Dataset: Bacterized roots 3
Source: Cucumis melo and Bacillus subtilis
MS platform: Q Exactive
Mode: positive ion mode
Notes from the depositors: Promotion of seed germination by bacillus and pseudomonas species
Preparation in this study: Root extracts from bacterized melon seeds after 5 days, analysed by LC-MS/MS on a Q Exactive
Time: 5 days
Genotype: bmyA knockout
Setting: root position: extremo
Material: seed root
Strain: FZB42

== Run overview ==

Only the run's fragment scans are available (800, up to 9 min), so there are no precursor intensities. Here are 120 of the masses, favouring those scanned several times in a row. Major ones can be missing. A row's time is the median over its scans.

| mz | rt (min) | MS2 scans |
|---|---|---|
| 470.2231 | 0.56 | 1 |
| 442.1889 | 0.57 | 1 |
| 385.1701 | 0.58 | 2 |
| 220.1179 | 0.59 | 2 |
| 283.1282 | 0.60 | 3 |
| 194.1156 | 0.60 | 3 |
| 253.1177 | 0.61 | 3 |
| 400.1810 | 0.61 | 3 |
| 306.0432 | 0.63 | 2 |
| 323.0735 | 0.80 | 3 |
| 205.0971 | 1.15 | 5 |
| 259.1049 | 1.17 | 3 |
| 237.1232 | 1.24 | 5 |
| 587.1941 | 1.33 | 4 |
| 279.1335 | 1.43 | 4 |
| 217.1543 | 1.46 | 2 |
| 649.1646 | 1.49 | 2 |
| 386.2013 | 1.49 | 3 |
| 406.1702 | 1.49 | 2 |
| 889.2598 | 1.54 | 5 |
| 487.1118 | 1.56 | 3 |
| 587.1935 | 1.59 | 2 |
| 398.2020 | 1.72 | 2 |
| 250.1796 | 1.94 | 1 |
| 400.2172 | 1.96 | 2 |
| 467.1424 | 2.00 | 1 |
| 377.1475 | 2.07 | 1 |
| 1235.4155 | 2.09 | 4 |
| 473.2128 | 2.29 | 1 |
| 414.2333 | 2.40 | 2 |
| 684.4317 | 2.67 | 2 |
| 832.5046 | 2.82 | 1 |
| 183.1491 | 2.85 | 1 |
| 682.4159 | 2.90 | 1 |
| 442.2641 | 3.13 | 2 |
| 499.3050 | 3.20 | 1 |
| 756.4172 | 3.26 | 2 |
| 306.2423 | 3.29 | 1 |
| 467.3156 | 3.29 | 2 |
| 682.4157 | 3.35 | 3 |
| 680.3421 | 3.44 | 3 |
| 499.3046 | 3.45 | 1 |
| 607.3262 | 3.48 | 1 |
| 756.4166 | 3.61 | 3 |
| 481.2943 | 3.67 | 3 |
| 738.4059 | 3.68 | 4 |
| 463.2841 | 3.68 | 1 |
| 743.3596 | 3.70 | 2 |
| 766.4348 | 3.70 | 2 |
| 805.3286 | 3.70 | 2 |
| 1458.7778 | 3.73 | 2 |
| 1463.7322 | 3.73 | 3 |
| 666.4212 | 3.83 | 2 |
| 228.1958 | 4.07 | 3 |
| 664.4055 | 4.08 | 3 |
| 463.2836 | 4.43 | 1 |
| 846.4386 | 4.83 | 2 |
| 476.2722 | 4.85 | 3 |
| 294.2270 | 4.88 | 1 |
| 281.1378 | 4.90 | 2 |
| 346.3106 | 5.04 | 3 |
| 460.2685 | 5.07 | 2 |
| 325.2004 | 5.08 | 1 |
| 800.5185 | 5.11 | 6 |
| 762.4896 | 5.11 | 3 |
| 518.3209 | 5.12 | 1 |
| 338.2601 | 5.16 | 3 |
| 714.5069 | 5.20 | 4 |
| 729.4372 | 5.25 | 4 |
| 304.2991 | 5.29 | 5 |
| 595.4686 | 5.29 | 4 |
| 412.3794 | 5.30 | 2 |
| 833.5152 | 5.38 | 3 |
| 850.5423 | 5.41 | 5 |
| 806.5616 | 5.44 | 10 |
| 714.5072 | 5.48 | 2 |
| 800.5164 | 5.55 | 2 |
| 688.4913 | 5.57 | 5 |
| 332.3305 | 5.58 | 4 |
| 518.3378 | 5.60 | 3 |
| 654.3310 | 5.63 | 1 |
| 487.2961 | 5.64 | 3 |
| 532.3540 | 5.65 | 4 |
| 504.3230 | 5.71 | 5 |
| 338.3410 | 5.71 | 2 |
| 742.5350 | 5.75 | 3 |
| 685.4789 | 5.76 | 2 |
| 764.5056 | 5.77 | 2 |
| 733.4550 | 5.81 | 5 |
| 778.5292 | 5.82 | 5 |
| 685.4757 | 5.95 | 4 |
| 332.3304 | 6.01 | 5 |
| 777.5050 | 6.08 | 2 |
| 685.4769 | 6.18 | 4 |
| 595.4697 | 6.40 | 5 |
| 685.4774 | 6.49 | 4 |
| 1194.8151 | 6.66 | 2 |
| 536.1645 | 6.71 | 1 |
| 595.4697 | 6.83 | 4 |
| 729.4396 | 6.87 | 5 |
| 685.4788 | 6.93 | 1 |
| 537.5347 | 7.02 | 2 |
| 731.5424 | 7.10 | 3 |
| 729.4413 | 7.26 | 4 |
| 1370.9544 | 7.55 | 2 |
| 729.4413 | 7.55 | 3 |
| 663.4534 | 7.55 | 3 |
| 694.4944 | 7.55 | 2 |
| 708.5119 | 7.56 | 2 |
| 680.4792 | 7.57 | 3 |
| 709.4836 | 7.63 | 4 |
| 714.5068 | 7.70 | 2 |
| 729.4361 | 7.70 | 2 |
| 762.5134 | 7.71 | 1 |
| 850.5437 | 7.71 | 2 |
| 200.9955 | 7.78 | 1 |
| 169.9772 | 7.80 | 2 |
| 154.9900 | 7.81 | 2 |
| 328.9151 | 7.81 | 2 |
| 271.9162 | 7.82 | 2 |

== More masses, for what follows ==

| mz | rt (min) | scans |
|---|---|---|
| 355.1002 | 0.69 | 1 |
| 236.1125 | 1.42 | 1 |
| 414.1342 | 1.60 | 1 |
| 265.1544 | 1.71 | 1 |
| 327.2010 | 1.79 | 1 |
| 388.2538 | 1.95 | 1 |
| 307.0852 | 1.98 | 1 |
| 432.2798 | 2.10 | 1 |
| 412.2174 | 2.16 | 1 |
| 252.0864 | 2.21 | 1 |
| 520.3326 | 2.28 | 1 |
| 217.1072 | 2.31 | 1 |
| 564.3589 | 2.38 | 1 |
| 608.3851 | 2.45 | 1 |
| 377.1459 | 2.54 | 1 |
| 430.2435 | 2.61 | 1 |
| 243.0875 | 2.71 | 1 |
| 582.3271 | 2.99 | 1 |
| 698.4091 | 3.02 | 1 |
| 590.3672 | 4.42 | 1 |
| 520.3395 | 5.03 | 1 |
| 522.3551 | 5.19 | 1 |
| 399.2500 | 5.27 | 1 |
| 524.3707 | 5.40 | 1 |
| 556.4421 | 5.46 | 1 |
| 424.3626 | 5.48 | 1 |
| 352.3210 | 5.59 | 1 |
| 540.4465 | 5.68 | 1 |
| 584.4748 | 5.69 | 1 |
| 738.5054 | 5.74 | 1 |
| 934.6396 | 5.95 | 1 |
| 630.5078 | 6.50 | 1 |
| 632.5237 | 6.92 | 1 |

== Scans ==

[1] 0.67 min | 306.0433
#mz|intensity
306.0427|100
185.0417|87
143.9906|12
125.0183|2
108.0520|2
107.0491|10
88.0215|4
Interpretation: Likely CN(C)C(=S)SC1OC(CO)C(O)C(O)C1O (C9H17NO5S2, [M+Na]+).
Candidates for C9H17NO5S2 [M+Na]+, with the chance of each: CN(C)C(=S)SC1OC(CO)C(O)C(O)C1O 75%; something else 25%
Assigned peaks: 306.0427 C9H17NNaO5S2+ (precursor); 143.9906 C3H7NNaS2+; 107.0491 C7H7O+; 88.0215 C3H6NS+

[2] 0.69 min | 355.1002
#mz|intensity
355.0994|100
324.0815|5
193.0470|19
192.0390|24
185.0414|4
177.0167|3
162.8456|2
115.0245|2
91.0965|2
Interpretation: Tentatively Leonuriside A, COc1cc(O)cc(OC)c1OC1OC(CO)C(O)C(O)C1O or a related isomer (C14H20O9, [M+Na]+). Class: Organooxygen compounds.
Candidates for C14H20O9 [M+Na]+, with the chance of each: Leonuriside A, COc1cc(O)cc(OC)c1OC1OC(CO)C(O)C(O)C1O 32%; Koaburaside, COc1cc(OC2OC(CO)C(O)C(O)C2O)cc(OC)c1O 16%; something else 52%
Assigned peaks: 355.0994 C14H20NaO9+ (precursor); 324.0815 C13H17NaO8+•; 193.0470 C8H10NaO4+; 192.0390 C8H9NaO4+•; 185.0414 C6H10NaO5+

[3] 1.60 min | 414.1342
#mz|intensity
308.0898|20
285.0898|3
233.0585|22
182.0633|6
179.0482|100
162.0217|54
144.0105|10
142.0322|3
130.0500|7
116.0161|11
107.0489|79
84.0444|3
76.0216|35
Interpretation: Tentatively S-(4-Hydroxybenzyl)glutathione, NC(CCC(=O)NC(CSCc1ccc(O)cc1)C(=O)NCC(=O)O)C(=O)O or a related isomer (C17H23N3O7S, [M+H]+). Class: Carboxylic acids and derivatives.
Candidates for C17H23N3O7S [M+H]+, with the chance of each: S-(4-Hydroxybenzyl)glutathione, NC(CCC(=O)NC(CSCc1ccc(O)cc1)C(=O)NCC(=O)O)C(=O)O 17%; NC(CCC(=O)NC(CSCc1ccccc1O)C(=O)NCC(=O)O)C(=O)O 3%; something else 80%
Assigned peaks: 308.0898 C10H18N3O6S+; 182.0633 C9H12NOS+; 162.0217 C5H8NO3S+; 144.0105 C5H6NO2S+; 130.0500 C5H8NO3+; 116.0161 C4H6NOS+; 107.0489 C7H7O+; 76.0216 C2H6NS+

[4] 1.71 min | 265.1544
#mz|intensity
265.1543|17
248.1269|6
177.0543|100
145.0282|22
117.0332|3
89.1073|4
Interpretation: Feruloylputrescine, COc1cc(C=CC(=O)NCCCCN)ccc1O; C14H20N2O3, [M+H]+. No standard was run. Class: Cinnamic acids and derivatives.
Candidates for C14H20N2O3 [M+H]+, with the chance of each: Feruloylputrescine, COc1cc(C=CC(=O)NCCCCN)ccc1O 99%; something else 1%
Assigned peaks: 265.1543 C14H21N2O3+ (precursor); 248.1269 C14H18NO3+ loss of NH3; 177.0543 C10H9O3+ feruloyl acylium; 145.0282 C9H5O2+; 89.1073 C4H13N2+ (*NCCCCN)

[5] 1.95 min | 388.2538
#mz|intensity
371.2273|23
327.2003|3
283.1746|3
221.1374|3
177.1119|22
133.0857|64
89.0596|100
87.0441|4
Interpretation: Octaethylene glycol, OCCOCCOCCOCCOCCOCCOCCOCCO; C16H34O9, [M+NH4]+. No standard was run. Class: Organooxygen compounds.
Candidates for C16H34O9 [M+NH4]+, with the chance of each: Octaethylene glycol, OCCOCCOCCOCCOCCOCCOCCOCCO 91%; something else 9%
Assigned peaks: 371.2273 C16H35O9+ loss of NH3; 177.1119 C8H17O4+ (*CCOCCOCCOCCO); 133.0857 C6H13O3+ (*CCOCCOCCO); 89.0596 C4H9O2+ (*CCOCCO)

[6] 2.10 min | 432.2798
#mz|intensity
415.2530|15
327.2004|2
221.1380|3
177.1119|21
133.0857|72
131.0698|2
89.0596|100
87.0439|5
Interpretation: Likely Nonaethylene glycol, OCCOCCOCCOCCOCCOCCOCCOCCOCCO (C18H38O10, [M+NH4]+). Class: Organooxygen compounds.
Candidates for C18H38O10 [M+NH4]+, with the chance of each: Nonaethylene glycol, OCCOCCOCCOCCOCCOCCOCCOCCOCCO 88%; something else 12%
Assigned peaks: 415.2530 C18H39O10+ loss of NH3; 177.1119 C8H17O4+ (*CCOCCOCCOCCO); 133.0857 C6H13O3+ (*CCOCCOCCO); 89.0596 C4H9O2+ (*CCOCCO); 87.0439 C4H7O2+

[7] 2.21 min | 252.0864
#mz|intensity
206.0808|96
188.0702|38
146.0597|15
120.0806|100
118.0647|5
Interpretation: Likely n-carboxyacetyl-d-phenylalanine, O=C(O)CC(=O)NC(Cc1ccccc1)C(=O)O (C12H13NO5, [M+H]+). Class: Carboxylic acids and derivatives.
Candidates for C12H13NO5 [M+H]+, with the chance of each: n-carboxyacetyl-d-phenylalanine, O=C(O)CC(=O)NC(Cc1ccccc1)C(=O)O 75%; something else 25%
Assigned peaks: 206.0808 C11H12NO3+ loss of CH2O2; 188.0702 C11H10NO2+ loss of CH2O2 + H2O; 146.0597 C9H8NO+; 120.0806 C8H10N+ phenylalanine immonium; 118.0647 C8H8N+

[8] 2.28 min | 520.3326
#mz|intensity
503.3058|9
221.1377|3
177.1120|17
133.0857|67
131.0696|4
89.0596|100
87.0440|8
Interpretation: Neutral formula C22H46O12 ([M+NH4]+); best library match undecaethylene glycol, SMILES OCCOCCOCCOCCOCCOCCOCCOCCOCCOCCOCCO. Class: Organic oxygen compounds > Organooxygen compounds.
Assigned peaks: 503.3058 C22H47O12+ loss of NH3; 221.1377 C10H21O5+ (*CCOCCOCCOCCOCCO); 177.1120 C8H17O4+ (*CCOCCOCCOCCO); 133.0857 C6H13O3+ (*CCOCCOCCO); 131.0696 C6H11O3+; 89.0596 C4H9O2+ (*CCOCCO); 87.0440 C4H7O2+

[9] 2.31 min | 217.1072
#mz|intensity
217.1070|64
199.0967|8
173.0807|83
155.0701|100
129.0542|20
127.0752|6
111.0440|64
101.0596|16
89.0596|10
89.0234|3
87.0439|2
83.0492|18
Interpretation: [M+H]+ of C10H16O5; best candidate, uncertain: Lactone G (AA-DEG), O=C1CCCCC(=O)OCCOCCO1.
Candidates for C10H16O5 [M+H]+, with the chance of each: Lactone G (AA-DEG), O=C1CCCCC(=O)OCCOCCO1 62%; something else 38%
Assigned peaks: 217.1070 C10H17O5+ (precursor); 199.0967 C10H15O4+ loss of H2O; 173.0807 C8H13O4+ loss of C2H4O; 155.0701 C8H11O3+ loss of C2H6O2; 129.0542 C6H9O3+ loss of C4H8O2; 127.0752 C7H11O2+ loss of C3H6O3; 111.0440 C6H7O2+; 101.0596 C5H9O2+; 89.0596 C4H9O2+; 83.0492 C5H7O+

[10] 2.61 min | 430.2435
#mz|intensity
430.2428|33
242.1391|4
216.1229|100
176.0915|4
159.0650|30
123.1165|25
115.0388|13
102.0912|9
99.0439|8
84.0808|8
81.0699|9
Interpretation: Likely COC(=O)CCC(=O)OCCN1C(C)(C)CC(OC(=O)CCC(=O)OC)CC1(C)C (C21H35NO8, [M+H]+). Class: Carboxylic acids and derivatives.
Candidates for C21H35NO8 [M+H]+, with the chance of each: COC(=O)CCC(=O)OCCN1C(C)(C)CC(OC(=O)CCC(=O)OC)CC1(C)C 78%; something else 22%
Assigned peaks: 430.2428 C21H36NO8+ (precursor); 216.1229 C10H18NO4+; 159.0650 C7H11O4+ (*CCOC(=O)CCC(=O)OC); 123.1165 C9H15+; 115.0388 C5H7O3+ (*C(=O)CCC(=O)OC); 102.0912 C5H12NO+; 99.0439 C5H7O2+; 84.0808 C5H10N+ tetrahydropyridinium (piperidine type); 81.0699 C6H9+

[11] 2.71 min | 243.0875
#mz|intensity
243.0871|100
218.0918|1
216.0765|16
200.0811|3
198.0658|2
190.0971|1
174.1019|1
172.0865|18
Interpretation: lumichrome, C12H10N4O2, [M+H]+, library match (level 2). SMILES c1(O)nc(O)c2nc3cc(C)c(C)cc3nc2n1. Belongs to Organoheterocyclic compounds > Pteridines and derivatives.
Assigned peaks: 243.0871 C12H11N4O2+ (precursor); 216.0765 C11H10N3O2+ loss of HCN; 200.0811 C11H10N3O+ loss of HNCO; 198.0658 C11H8N3O+ loss of CH3NO; 172.0865 C10H10N3+ loss of C2HNO2

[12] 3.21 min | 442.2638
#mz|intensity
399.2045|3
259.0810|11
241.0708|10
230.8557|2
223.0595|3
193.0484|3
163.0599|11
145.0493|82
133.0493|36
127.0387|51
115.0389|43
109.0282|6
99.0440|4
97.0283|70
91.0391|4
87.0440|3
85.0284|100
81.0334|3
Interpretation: [M+NH4]+, C19H36O10, CCCCCCCCOC1OC(COC2OCC(O)C(O)C2O)C(O)C(O)C1O, 2-octoxy-6-[[(2S,3R,4S,5R)-3,4,5-trihydroxyoxan-2-yl]oxymethyl]oxane-3,4,5-triol [level 2] Stereochemistry is not determined. Belongs to Fatty Acyls.
Assigned peaks: 241.0708 C11H13O6+; 223.0595 C11H11O5+; 193.0484 C10H9O4+; 163.0599 C6H11O5+; 145.0493 C6H9O4+; 133.0493 C5H9O4+; 127.0387 C6H7O3+; 115.0389 C5H7O3+; 109.0282 C6H5O2+; 99.0440 C5H7O2+; 97.0283 C5H5O2+; 91.0391 C3H7O3+; 87.0440 C4H7O2+; 85.0284 C4H5O2+

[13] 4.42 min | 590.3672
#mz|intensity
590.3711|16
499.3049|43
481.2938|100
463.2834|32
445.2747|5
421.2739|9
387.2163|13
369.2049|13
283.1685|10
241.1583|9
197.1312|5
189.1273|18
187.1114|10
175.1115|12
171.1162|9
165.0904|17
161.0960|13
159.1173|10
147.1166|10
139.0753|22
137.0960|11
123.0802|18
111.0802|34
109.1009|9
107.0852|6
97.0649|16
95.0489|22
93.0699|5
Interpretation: [M+NH4]+ of C33H48O8; best candidate, uncertain: CCC(=O)OC(C)(C)C=CC(=O)C(C)(O)C1C(O)CC2(C)C3CC=C4C(CC(O)C(=O)C4(C)C)C3(C)C(=O)CC12C. Class: Steroids and steroid derivatives.
Candidates for C33H48O8 [M+NH4]+, with the chance of each: CCC(=O)OC(C)(C)C=CC(=O)C(C)(O)C1C(O)CC2(C)C3CC=C4C(CC(O)C(=O)C4(C)C)C3(C)C(=O)CC12C 62%; something else 38%
Assigned peaks: 590.3711 C33H52NO8+ (precursor); 499.3049 C30H43O6+ loss of C3H9NO2; 481.2938 C30H41O5+; 463.2834 C30H39O4+; 445.2747 C30H37O3+; 387.2163 C23H31O5+; 369.2049 C23H29O4+; 283.1685 C19H23O2+; 241.1583 C17H21O+; 197.1312 C15H17+; 189.1273 C13H17O+; 187.1114 C13H15O+; 175.1115 C12H15O+; 171.1162 C13H15+; 165.0904 C10H13O2+; 161.0960 C11H13O+; 159.1173 C12H15+; 147.1166 C11H15+; 139.0753 C8H11O2+; 137.0960 C9H13O+; 123.0802 C8H11O+; 111.0802 C7H11O+; 109.1009 C8H13+; 107.0852 C8H11+; 97.0649 C6H9O+; 95.0489 C6H7O+; 93.0699 C7H9+

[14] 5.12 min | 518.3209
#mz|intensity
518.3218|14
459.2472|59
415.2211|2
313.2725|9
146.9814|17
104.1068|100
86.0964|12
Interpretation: C24H50NO7P, seen as [M+Na]+: LPC 16:0. (lysophosphatidylcholine).
Assigned peaks: 518.3218 C24H50NNaO7P+ (precursor); 459.2472 C21H41NaO7P+ loss of C3H9N; 415.2211 C19H37NaO6P+; 313.2725 C19H37O3+; 146.9814 C2H5NaO4P+; 104.1068 C5H14NO+; 86.0964 C5H12N+

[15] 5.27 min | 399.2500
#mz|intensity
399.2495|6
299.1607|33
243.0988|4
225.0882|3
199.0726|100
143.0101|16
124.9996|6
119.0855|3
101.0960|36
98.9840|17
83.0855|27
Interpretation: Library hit: Tri(butoxyethyl)phosphate; C18H39O7P; [M+H]+; C(COP(=O)(OCCOCCCC)OCCOCCCC)OCCCC. Compound class: Organic phosphoric acids and derivatives.
Assigned peaks: 399.2495 C18H40O7P+ (precursor); 299.1607 C12H28O6P+ (*OP(=O)(OCCOCCCC)OCCOCCCC); 243.0988 C8H20O6P+; 225.0882 C8H18O5P+; 199.0726 C6H16O5P+; 143.0101 C2H8O5P+; 124.9996 C2H6O4P+; 101.0960 C6H13O+ (*CCOCCCC); 98.9840 H4O4P+; 83.0855 C6H11+

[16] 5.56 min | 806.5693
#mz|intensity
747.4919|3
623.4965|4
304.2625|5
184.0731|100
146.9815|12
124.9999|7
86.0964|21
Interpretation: Lipid PC 38:6 (C46H80NO8P, [M+H]+); chains and positions are not fixed.
Assigned peaks: 304.2625 C20H34NO+; 184.0731 C5H15NO4P+; 124.9999 C2H6O4P+; 86.0964 C5H12N+

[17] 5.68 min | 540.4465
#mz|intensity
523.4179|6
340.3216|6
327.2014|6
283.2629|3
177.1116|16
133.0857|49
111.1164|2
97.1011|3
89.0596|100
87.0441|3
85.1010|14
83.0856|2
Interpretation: Tentatively CCCCCCCCCCCCCCOCCOCCOCCOCCOCCOCCOCCO or a related isomer (C28H58O8, [M+NH4]+). Class: Organooxygen compounds.
Assigned peaks: 523.4179 C28H59O8+ loss of NH3; 327.2014 C14H31O8+; 85.1010 C6H13+

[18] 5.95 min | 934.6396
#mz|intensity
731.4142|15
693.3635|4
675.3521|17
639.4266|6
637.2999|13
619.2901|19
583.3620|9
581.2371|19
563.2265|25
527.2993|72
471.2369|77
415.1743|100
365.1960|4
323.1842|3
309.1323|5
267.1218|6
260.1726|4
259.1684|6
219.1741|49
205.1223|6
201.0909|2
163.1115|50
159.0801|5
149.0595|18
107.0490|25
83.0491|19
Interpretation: Likely CC(C)(C)c1cc(CCC(=O)OCC(CO)(COC(=O)CCc2cc(C(C)(C)C)c(O)c(C(C)(C)C)c2)COC(=O)CCc2cc(C(C)(C)C)c(O)c(C(C)(C)C)c2)cc(C(C)(C)C)c1O (C56H84O10, [M+NH4]+).
Candidates for C56H84O10 [M+NH4]+, with the chance of each: CC(C)(C)c1cc(CCC(=O)OCC(CO)(COC(=O)CCc2cc(C(C)(C)C)c(O)c(C(C)(C)C)c2)COC(=O)CCc2cc(C(C)(C)C)c(O)c(C(C)(C)C)c2)cc(C(C)(C)C)c1O 75%; something else 25%
Assigned peaks: 693.3635 C40H53O10+; 639.4266 C39H59O7+; 637.2999 C36H45O10+; 583.3620 C35H51O7+; 581.2371 C32H37O10+; 527.2993 C31H43O7+; 471.2369 C27H35O7+; 415.1743 C23H27O7+; 309.1323 C16H21O6+; 267.1218 C14H19O5+; 259.1684 C17H23O2+; 219.1741 C15H23O+ (*Cc1cc(C(C)(C)C)c(O)c(C(C)(C)C)c1); 205.1223 C13H17O2+; 163.1115 C11H15O+; 159.0801 C11H11O+; 149.0595 C9H9O2+; 107.0490 C7H7O+ hydroxybenzyl; 83.0491 C5H7O+

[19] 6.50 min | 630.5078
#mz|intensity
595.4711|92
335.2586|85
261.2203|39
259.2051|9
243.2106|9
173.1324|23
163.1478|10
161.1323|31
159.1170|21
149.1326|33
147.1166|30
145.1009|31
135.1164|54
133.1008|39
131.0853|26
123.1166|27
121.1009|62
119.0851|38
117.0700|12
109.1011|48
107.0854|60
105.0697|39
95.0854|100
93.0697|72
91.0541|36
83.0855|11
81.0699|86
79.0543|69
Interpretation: Lipid: DG 18:3_18:3 (C39H64O5, [M+NH4]+). Chain lengths come from the fragments; sn-positions and double-bond positions are open.
Assigned peaks: 595.4711 C39H63O4+ loss of H2O + NH3; 335.2586 C21H35O3+; 261.2203 C18H29O+; 259.2051 C18H27O+; 243.2106 C18H27+; 173.1324 C13H17+; 163.1478 C12H19+; 161.1323 C12H17+; 159.1170 C12H15+; 149.1326 C11H17+; 147.1166 C11H15+; 145.1009 C11H13+; 135.1164 C10H15+; 133.1008 C10H13+; 131.0853 C10H11+; 123.1166 C9H15+; 121.1009 C9H13+; 119.0851 C9H11+; 117.0700 C9H9+; 109.1011 C8H13+; 107.0854 C8H11+; 105.0697 C8H9+; 95.0854 C7H11+; 93.0697 C7H9+; 91.0541 C7H7+; 83.0855 C6H11+; 81.0699 C6H9+; 79.0543 C6H7+

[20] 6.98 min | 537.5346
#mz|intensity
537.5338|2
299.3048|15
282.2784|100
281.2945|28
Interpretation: [M+H]+ of C34H68N2O2; probably N-[2-(hexadecanoylamino)ethyl]hexadecanamide, CCCCCCCCCCCCCCCC(=O)NCCNC(=O)CCCCCCCCCCCCCCC or a near isomer. Class: Fatty Acyls.
Assigned peaks: 537.5338 C34H69N2O2+ (precursor); 299.3048 C18H39N2O+; 282.2784 C18H36NO+; 281.2945 C18H37N2+

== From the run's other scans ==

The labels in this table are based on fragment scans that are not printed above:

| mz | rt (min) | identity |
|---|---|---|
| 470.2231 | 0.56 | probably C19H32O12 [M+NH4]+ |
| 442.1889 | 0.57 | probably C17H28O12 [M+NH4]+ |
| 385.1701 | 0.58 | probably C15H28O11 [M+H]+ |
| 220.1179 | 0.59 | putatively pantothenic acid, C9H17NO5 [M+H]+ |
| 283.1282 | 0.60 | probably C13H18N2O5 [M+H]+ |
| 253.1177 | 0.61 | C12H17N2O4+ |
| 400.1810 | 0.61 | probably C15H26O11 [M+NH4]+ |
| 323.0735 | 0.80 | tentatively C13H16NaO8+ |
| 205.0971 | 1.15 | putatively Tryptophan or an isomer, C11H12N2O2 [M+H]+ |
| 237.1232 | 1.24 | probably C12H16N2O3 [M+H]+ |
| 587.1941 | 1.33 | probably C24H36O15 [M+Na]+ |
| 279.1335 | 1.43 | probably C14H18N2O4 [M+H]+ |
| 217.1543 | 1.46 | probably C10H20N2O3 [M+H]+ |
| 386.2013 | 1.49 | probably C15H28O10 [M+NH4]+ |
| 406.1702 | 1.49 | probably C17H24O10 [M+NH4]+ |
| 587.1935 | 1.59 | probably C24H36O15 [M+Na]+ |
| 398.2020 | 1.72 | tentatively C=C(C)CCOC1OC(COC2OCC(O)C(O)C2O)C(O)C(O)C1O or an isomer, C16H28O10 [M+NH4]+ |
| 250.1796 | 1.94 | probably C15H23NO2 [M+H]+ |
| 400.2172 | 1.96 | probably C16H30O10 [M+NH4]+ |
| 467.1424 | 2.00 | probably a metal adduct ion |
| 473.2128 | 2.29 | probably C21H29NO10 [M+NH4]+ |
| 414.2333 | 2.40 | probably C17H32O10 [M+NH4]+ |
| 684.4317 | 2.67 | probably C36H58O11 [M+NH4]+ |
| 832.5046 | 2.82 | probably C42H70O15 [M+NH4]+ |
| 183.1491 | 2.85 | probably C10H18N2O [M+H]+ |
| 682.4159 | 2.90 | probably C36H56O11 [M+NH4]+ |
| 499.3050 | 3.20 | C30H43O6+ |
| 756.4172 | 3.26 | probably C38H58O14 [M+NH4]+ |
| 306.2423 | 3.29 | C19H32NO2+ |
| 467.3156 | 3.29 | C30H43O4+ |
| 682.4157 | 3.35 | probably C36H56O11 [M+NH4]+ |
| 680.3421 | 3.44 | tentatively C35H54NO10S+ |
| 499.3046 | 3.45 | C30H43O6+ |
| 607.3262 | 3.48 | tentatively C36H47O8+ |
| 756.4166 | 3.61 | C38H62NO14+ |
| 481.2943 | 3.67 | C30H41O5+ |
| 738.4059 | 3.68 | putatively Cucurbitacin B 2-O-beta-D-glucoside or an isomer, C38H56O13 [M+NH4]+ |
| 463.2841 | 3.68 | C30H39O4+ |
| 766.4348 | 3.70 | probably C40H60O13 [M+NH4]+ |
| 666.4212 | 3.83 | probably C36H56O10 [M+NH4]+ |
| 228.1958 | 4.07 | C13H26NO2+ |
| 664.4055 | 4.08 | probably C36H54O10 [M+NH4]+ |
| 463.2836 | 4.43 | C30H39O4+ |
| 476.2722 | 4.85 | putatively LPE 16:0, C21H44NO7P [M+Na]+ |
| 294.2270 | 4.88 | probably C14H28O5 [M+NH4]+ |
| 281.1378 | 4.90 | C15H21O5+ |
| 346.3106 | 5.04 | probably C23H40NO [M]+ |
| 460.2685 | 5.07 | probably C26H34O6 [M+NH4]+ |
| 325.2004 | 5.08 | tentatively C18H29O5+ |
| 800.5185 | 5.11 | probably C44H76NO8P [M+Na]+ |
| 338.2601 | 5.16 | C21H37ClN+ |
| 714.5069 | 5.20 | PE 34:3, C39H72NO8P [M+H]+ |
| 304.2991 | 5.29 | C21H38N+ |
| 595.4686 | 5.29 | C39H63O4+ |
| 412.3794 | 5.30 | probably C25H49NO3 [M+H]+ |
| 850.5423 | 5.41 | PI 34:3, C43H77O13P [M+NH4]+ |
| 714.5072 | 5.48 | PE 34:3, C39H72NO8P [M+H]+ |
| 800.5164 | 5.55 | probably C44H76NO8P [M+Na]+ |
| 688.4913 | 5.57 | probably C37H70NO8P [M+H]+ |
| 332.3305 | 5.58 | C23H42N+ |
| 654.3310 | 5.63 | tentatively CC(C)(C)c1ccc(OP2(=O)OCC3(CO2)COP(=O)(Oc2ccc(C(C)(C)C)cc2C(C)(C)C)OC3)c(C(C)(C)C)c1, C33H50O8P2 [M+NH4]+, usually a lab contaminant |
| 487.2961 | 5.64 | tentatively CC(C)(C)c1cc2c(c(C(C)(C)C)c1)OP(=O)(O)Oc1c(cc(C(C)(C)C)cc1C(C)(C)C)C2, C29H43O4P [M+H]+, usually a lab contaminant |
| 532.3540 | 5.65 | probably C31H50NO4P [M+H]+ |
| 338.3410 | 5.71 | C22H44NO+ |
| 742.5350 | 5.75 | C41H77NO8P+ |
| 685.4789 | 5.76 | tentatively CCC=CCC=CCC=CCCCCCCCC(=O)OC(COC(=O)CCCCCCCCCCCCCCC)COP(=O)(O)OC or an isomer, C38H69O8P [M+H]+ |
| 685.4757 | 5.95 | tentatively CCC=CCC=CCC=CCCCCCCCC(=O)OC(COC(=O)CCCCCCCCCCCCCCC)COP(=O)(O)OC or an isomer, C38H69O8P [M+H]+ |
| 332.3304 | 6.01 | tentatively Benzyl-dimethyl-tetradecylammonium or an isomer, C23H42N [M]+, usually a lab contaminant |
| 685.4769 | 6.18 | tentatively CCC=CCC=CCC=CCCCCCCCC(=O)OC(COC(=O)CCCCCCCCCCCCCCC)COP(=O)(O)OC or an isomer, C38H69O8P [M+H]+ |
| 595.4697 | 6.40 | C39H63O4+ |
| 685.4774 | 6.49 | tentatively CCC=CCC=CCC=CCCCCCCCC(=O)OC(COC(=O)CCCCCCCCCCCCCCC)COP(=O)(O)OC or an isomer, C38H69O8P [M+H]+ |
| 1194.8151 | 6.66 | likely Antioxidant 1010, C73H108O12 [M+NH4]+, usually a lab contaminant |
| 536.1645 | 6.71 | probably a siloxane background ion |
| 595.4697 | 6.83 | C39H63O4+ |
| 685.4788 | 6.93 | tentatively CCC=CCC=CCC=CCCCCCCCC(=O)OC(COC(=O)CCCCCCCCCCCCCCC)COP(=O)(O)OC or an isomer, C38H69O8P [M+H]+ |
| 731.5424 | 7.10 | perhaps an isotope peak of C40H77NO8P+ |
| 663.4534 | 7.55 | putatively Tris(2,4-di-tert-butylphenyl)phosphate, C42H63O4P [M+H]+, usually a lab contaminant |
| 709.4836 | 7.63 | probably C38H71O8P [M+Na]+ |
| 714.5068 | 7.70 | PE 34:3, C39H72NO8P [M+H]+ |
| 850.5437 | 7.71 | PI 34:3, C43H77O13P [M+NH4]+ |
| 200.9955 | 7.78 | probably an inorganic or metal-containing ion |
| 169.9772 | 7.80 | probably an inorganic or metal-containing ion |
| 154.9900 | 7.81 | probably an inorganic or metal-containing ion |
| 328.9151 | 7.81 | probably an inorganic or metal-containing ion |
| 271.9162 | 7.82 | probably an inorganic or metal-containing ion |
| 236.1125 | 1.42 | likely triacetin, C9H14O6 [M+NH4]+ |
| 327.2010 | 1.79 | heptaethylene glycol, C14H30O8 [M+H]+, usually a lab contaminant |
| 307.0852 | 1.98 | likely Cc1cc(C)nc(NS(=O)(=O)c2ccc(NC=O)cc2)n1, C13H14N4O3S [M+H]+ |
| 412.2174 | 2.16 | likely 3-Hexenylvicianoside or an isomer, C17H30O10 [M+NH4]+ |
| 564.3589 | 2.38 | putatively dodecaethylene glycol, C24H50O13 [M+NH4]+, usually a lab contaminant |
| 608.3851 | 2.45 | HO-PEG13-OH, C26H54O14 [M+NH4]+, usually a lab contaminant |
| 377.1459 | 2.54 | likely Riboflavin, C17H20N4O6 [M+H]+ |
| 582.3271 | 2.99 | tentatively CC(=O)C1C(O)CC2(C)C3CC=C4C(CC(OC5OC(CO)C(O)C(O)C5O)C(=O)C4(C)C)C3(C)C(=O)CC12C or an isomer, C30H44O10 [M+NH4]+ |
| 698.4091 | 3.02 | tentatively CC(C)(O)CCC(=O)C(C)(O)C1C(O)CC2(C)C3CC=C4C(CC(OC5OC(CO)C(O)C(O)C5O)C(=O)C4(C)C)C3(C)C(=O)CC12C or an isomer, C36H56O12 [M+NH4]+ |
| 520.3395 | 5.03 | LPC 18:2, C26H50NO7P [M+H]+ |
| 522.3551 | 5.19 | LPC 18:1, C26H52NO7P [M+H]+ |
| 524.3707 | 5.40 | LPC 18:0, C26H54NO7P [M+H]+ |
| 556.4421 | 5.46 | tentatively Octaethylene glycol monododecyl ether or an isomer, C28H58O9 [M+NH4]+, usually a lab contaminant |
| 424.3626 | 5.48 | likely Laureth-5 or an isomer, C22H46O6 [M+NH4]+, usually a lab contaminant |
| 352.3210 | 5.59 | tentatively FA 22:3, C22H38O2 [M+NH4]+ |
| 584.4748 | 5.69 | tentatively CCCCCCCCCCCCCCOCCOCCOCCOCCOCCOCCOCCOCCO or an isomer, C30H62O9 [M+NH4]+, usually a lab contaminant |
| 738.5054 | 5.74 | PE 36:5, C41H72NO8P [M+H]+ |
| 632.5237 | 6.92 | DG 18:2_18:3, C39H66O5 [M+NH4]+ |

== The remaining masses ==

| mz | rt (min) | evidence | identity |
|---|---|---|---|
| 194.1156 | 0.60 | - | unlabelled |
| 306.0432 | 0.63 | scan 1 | likely CN(C)C(=S)SC1OC(CO)C(O)C(O)C1O, C9H17NO5S2 [M+Na]+ |
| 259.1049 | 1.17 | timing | probably [M+Na]+ of the molecule that gives 237.1232 (C12H16N2O3) |
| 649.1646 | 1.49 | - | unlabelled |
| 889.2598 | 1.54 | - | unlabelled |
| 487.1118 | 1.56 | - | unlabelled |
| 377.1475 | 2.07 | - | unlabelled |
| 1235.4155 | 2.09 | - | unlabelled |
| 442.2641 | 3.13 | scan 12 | putatively 2-octoxy-6-[[(2S,3R,4S,5R)-3,4,5-trihydroxyoxan-2-yl]oxymethyl]oxane-3,4,5-triol or an isomer, C19H36O10 [M+NH4]+ |
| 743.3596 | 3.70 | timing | probably [M+Na]+ of the molecule that gives 738.4059 (putatively Cucurbitacin B 2-O-beta-D-glucoside or an isomer) |
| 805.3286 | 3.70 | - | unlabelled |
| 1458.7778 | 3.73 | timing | probably [2M+NH4]+ of the molecule that gives 738.4059 (putatively Cucurbitacin B 2-O-beta-D-glucoside or an isomer) |
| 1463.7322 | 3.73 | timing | probably [2M+Na]+ of the molecule that gives 738.4059 (putatively Cucurbitacin B 2-O-beta-D-glucoside or an isomer) |
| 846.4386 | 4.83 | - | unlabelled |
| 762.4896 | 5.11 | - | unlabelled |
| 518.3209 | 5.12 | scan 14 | putatively LPC 16:0, C24H50NO7P [M+Na]+ |
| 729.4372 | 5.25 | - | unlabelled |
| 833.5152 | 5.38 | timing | probably [M+H]+ of the molecule that gives 850.5423 (PI 34:3) |
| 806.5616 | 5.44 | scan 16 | PC 38:6, C46H80NO8P [M+H]+ |
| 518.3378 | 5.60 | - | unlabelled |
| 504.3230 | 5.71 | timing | probably [M+NH4]+ of the molecule that gives 487.2961 (C29H43O4P), usually a lab contaminant |
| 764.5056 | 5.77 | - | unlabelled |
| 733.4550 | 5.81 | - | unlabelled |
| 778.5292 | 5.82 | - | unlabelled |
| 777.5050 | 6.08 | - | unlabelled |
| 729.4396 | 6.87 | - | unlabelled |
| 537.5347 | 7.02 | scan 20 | likely N-[2-(hexadecanoylamino)ethyl]hexadecanamide or an isomer, C34H68N2O2 [M+H]+, usually a lab contaminant |
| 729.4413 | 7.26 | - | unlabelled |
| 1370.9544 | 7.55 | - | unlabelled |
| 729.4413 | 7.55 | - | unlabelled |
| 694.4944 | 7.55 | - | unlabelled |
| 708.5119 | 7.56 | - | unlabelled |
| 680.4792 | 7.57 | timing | probably [M+NH4]+ of the molecule that gives 663.4534 (putatively Tris(2,4-di-tert-butylphenyl)phosphate), usually a lab contaminant |
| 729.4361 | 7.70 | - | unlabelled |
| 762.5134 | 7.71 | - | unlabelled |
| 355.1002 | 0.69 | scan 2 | tentatively Leonuriside A or an isomer, C14H20O9 [M+Na]+ |
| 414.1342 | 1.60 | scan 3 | tentatively S-(4-Hydroxybenzyl)glutathione or an isomer, C17H23N3O7S [M+H]+ |
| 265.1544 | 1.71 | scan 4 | Feruloylputrescine, C14H20N2O3 [M+H]+ |
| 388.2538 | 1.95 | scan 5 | Octaethylene glycol, C16H34O9 [M+NH4]+, usually a lab contaminant |
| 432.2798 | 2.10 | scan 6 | likely Nonaethylene glycol, C18H38O10 [M+NH4]+, usually a lab contaminant |
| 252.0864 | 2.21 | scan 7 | likely n-carboxyacetyl-d-phenylalanine, C12H13NO5 [M+H]+ |
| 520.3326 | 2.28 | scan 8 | putatively undecaethylene glycol, C22H46O12 [M+NH4]+, usually a lab contaminant |
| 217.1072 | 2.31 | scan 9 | tentatively Lactone G (AA-DEG), C10H16O5 [M+H]+, usually a lab contaminant |
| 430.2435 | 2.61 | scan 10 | likely COC(=O)CCC(=O)OCCN1C(C)(C)CC(OC(=O)CCC(=O)OC)CC1(C)C, C21H35NO8 [M+H]+, usually a lab contaminant |
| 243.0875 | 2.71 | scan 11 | putatively lumichrome, C12H10N4O2 [M+H]+ |
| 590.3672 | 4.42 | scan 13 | tentatively CCC(=O)OC(C)(C)C=CC(=O)C(C)(O)C1C(O)CC2(C)C3CC=C4C(CC(O)C(=O)C4(C)C)C3(C)C(=O)CC12C, C33H48O8 [M+NH4]+ |
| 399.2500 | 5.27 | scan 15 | putatively Tri(butoxyethyl)phosphate, C18H39O7P [M+H]+, usually a lab contaminant |
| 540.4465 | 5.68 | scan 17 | tentatively CCCCCCCCCCCCCCOCCOCCOCCOCCOCCOCCOCCO or an isomer, C28H58O8 [M+NH4]+, usually a lab contaminant |
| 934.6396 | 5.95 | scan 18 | likely CC(C)(C)c1cc(CCC(=O)OCC(CO)(COC(=O)CCc2cc(C(C)(C)C)c(O)c(C(C)(C)C)c2)COC(=O)CCc2cc(C(C)(C)C)c(O)c(C(C)(C)C)c2)cc(C(C)(C)C)c1O, C56H84O10 [M+NH4]+, usually a lab contaminant |
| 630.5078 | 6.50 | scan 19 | DG 18:3_18:3, C39H64O5 [M+NH4]+ |

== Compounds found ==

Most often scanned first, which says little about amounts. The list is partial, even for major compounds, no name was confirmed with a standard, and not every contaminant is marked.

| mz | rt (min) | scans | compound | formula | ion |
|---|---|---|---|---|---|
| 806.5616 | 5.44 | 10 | PC 38:6 | C46H80NO8P | [M+H]+ |
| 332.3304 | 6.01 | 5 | tentatively Benzyl-dimethyl-tetradecylammonium or an isomer, usually a lab contaminant | C23H42N | [M]+ |
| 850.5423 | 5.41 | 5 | PI 34:3 | C43H77O13P | [M+NH4]+ |
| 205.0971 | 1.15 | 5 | putatively Tryptophan or an isomer | C11H12N2O2 | [M+H]+ |
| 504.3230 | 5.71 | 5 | tentatively CC(C)(C)c1cc2c(c(C(C)(C)C)c1)OP(=O)(O)Oc1c(cc(C(C)(C)C)cc1C(C)(C)C)C2, usually a lab contaminant | C29H43O4P | probably [M+NH4]+ |
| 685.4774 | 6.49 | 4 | tentatively CCC=CCC=CCC=CCCCCCCCC(=O)OC(COC(=O)CCCCCCCCCCCCCCC)COP(=O)(O)OC or an isomer | C38H69O8P | [M+H]+ |
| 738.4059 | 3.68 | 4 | putatively Cucurbitacin B 2-O-beta-D-glucoside or an isomer | C38H56O13 | [M+NH4]+ |
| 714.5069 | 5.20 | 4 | PE 34:3 | C39H72NO8P | [M+H]+ |
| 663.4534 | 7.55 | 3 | putatively Tris(2,4-di-tert-butylphenyl)phosphate, usually a lab contaminant | C42H63O4P | [M+H]+ |
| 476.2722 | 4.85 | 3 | putatively LPE 16:0 | C21H44NO7P | [M+Na]+ |
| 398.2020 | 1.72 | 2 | tentatively C=C(C)CCOC1OC(COC2OCC(O)C(O)C2O)C(O)C(O)C1O or an isomer | C16H28O10 | [M+NH4]+ |
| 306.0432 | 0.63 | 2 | likely CN(C)C(=S)SC1OC(CO)C(O)C(O)C1O | C9H17NO5S2 | [M+Na]+ |
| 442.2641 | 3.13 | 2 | putatively 2-octoxy-6-[[(2S,3R,4S,5R)-3,4,5-trihydroxyoxan-2-yl]oxymethyl]oxane-3,4,5-triol or an isomer | C19H36O10 | [M+NH4]+ |
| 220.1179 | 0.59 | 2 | putatively pantothenic acid | C9H17NO5 | [M+H]+ |
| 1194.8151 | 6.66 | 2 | likely Antioxidant 1010, usually a lab contaminant | C73H108O12 | [M+NH4]+ |
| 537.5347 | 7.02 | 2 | likely N-[2-(hexadecanoylamino)ethyl]hexadecanamide or an isomer, usually a lab contaminant | C34H68N2O2 | [M+H]+ |
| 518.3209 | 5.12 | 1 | putatively LPC 16:0 | C24H50NO7P | [M+Na]+ |
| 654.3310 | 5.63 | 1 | tentatively CC(C)(C)c1ccc(OP2(=O)OCC3(CO2)COP(=O)(Oc2ccc(C(C)(C)C)cc2C(C)(C)C)OC3)c(C(C)(C)C)c1, usually a lab contaminant | C33H50O8P2 | [M+NH4]+ |
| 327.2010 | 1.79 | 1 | heptaethylene glycol, usually a lab contaminant | C14H30O8 | [M+H]+ |
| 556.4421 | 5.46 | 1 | tentatively Octaethylene glycol monododecyl ether or an isomer, usually a lab contaminant | C28H58O9 | [M+NH4]+ |
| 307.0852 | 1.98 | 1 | likely Cc1cc(C)nc(NS(=O)(=O)c2ccc(NC=O)cc2)n1 | C13H14N4O3S | [M+H]+ |
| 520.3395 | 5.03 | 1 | LPC 18:2 | C26H50NO7P | [M+H]+ |
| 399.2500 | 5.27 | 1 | putatively Tri(butoxyethyl)phosphate, usually a lab contaminant | C18H39O7P | [M+H]+ |
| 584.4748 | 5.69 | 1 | tentatively CCCCCCCCCCCCCCOCCOCCOCCOCCOCCOCCOCCOCCO or an isomer, usually a lab contaminant | C30H62O9 | [M+NH4]+ |
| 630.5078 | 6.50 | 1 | DG 18:3_18:3 | C39H64O5 | [M+NH4]+ |
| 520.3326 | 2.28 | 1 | putatively undecaethylene glycol, usually a lab contaminant | C22H46O12 | [M+NH4]+ |
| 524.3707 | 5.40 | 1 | LPC 18:0 | C26H54NO7P | [M+H]+ |
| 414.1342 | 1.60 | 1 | tentatively S-(4-Hydroxybenzyl)glutathione or an isomer | C17H23N3O7S | [M+H]+ |
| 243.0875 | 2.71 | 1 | putatively lumichrome | C12H10N4O2 | [M+H]+ |
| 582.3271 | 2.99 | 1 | tentatively CC(=O)C1C(O)CC2(C)C3CC=C4C(CC(OC5OC(CO)C(O)C(O)C5O)C(=O)C4(C)C)C3(C)C(=O)CC12C or an isomer | C30H44O10 | [M+NH4]+ |
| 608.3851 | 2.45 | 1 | HO-PEG13-OH, usually a lab contaminant | C26H54O14 | [M+NH4]+ |
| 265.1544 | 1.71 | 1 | Feruloylputrescine | C14H20N2O3 | [M+H]+ |
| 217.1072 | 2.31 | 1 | tentatively Lactone G (AA-DEG), usually a lab contaminant | C10H16O5 | [M+H]+ |
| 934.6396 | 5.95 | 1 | likely CC(C)(C)c1cc(CCC(=O)OCC(CO)(COC(=O)CCc2cc(C(C)(C)C)c(O)c(C(C)(C)C)c2)COC(=O)CCc2cc(C(C)(C)C)c(O)c(C(C)(C)C)c2)cc(C(C)(C)C)c1O, usually a lab contaminant | C56H84O10 | [M+NH4]+ |
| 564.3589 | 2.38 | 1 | putatively dodecaethylene glycol, usually a lab contaminant | C24H50O13 | [M+NH4]+ |
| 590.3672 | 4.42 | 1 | tentatively CCC(=O)OC(C)(C)C=CC(=O)C(C)(O)C1C(O)CC2(C)C3CC=C4C(CC(O)C(=O)C4(C)C)C3(C)C(=O)CC12C | C33H48O8 | [M+NH4]+ |
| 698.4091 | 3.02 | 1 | tentatively CC(C)(O)CCC(=O)C(C)(O)C1C(O)CC2(C)C3CC=C4C(CC(OC5OC(CO)C(O)C(O)C5O)C(=O)C4(C)C)C3(C)C(=O)CC12C or an isomer | C36H56O12 | [M+NH4]+ |
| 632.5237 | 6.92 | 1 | DG 18:2_18:3 | C39H66O5 | [M+NH4]+ |
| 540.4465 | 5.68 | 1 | tentatively CCCCCCCCCCCCCCOCCOCCOCCOCCOCCOCCOCCO or an isomer, usually a lab contaminant | C28H58O8 | [M+NH4]+ |
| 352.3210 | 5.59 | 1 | tentatively FA 22:3 | C22H38O2 | [M+NH4]+ |
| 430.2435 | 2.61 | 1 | likely COC(=O)CCC(=O)OCCN1C(C)(C)CC(OC(=O)CCC(=O)OC)CC1(C)C, usually a lab contaminant | C21H35NO8 | [M+H]+ |
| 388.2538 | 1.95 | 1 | Octaethylene glycol, usually a lab contaminant | C16H34O9 | [M+NH4]+ |
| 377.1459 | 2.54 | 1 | likely Riboflavin | C17H20N4O6 | [M+H]+ |
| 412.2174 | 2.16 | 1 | likely 3-Hexenylvicianoside or an isomer | C17H30O10 | [M+NH4]+ |
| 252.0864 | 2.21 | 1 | likely n-carboxyacetyl-d-phenylalanine | C12H13NO5 | [M+H]+ |
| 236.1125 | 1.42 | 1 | likely triacetin | C9H14O6 | [M+NH4]+ |
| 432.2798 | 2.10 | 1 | likely Nonaethylene glycol, usually a lab contaminant | C18H38O10 | [M+NH4]+ |
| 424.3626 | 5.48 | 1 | likely Laureth-5 or an isomer, usually a lab contaminant | C22H46O6 | [M+NH4]+ |
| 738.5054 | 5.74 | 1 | PE 36:5 | C41H72NO8P | [M+H]+ |
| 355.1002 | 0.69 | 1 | tentatively Leonuriside A or an isomer | C14H20O9 | [M+Na]+ |
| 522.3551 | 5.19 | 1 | LPC 18:1 | C26H52NO7P | [M+H]+ |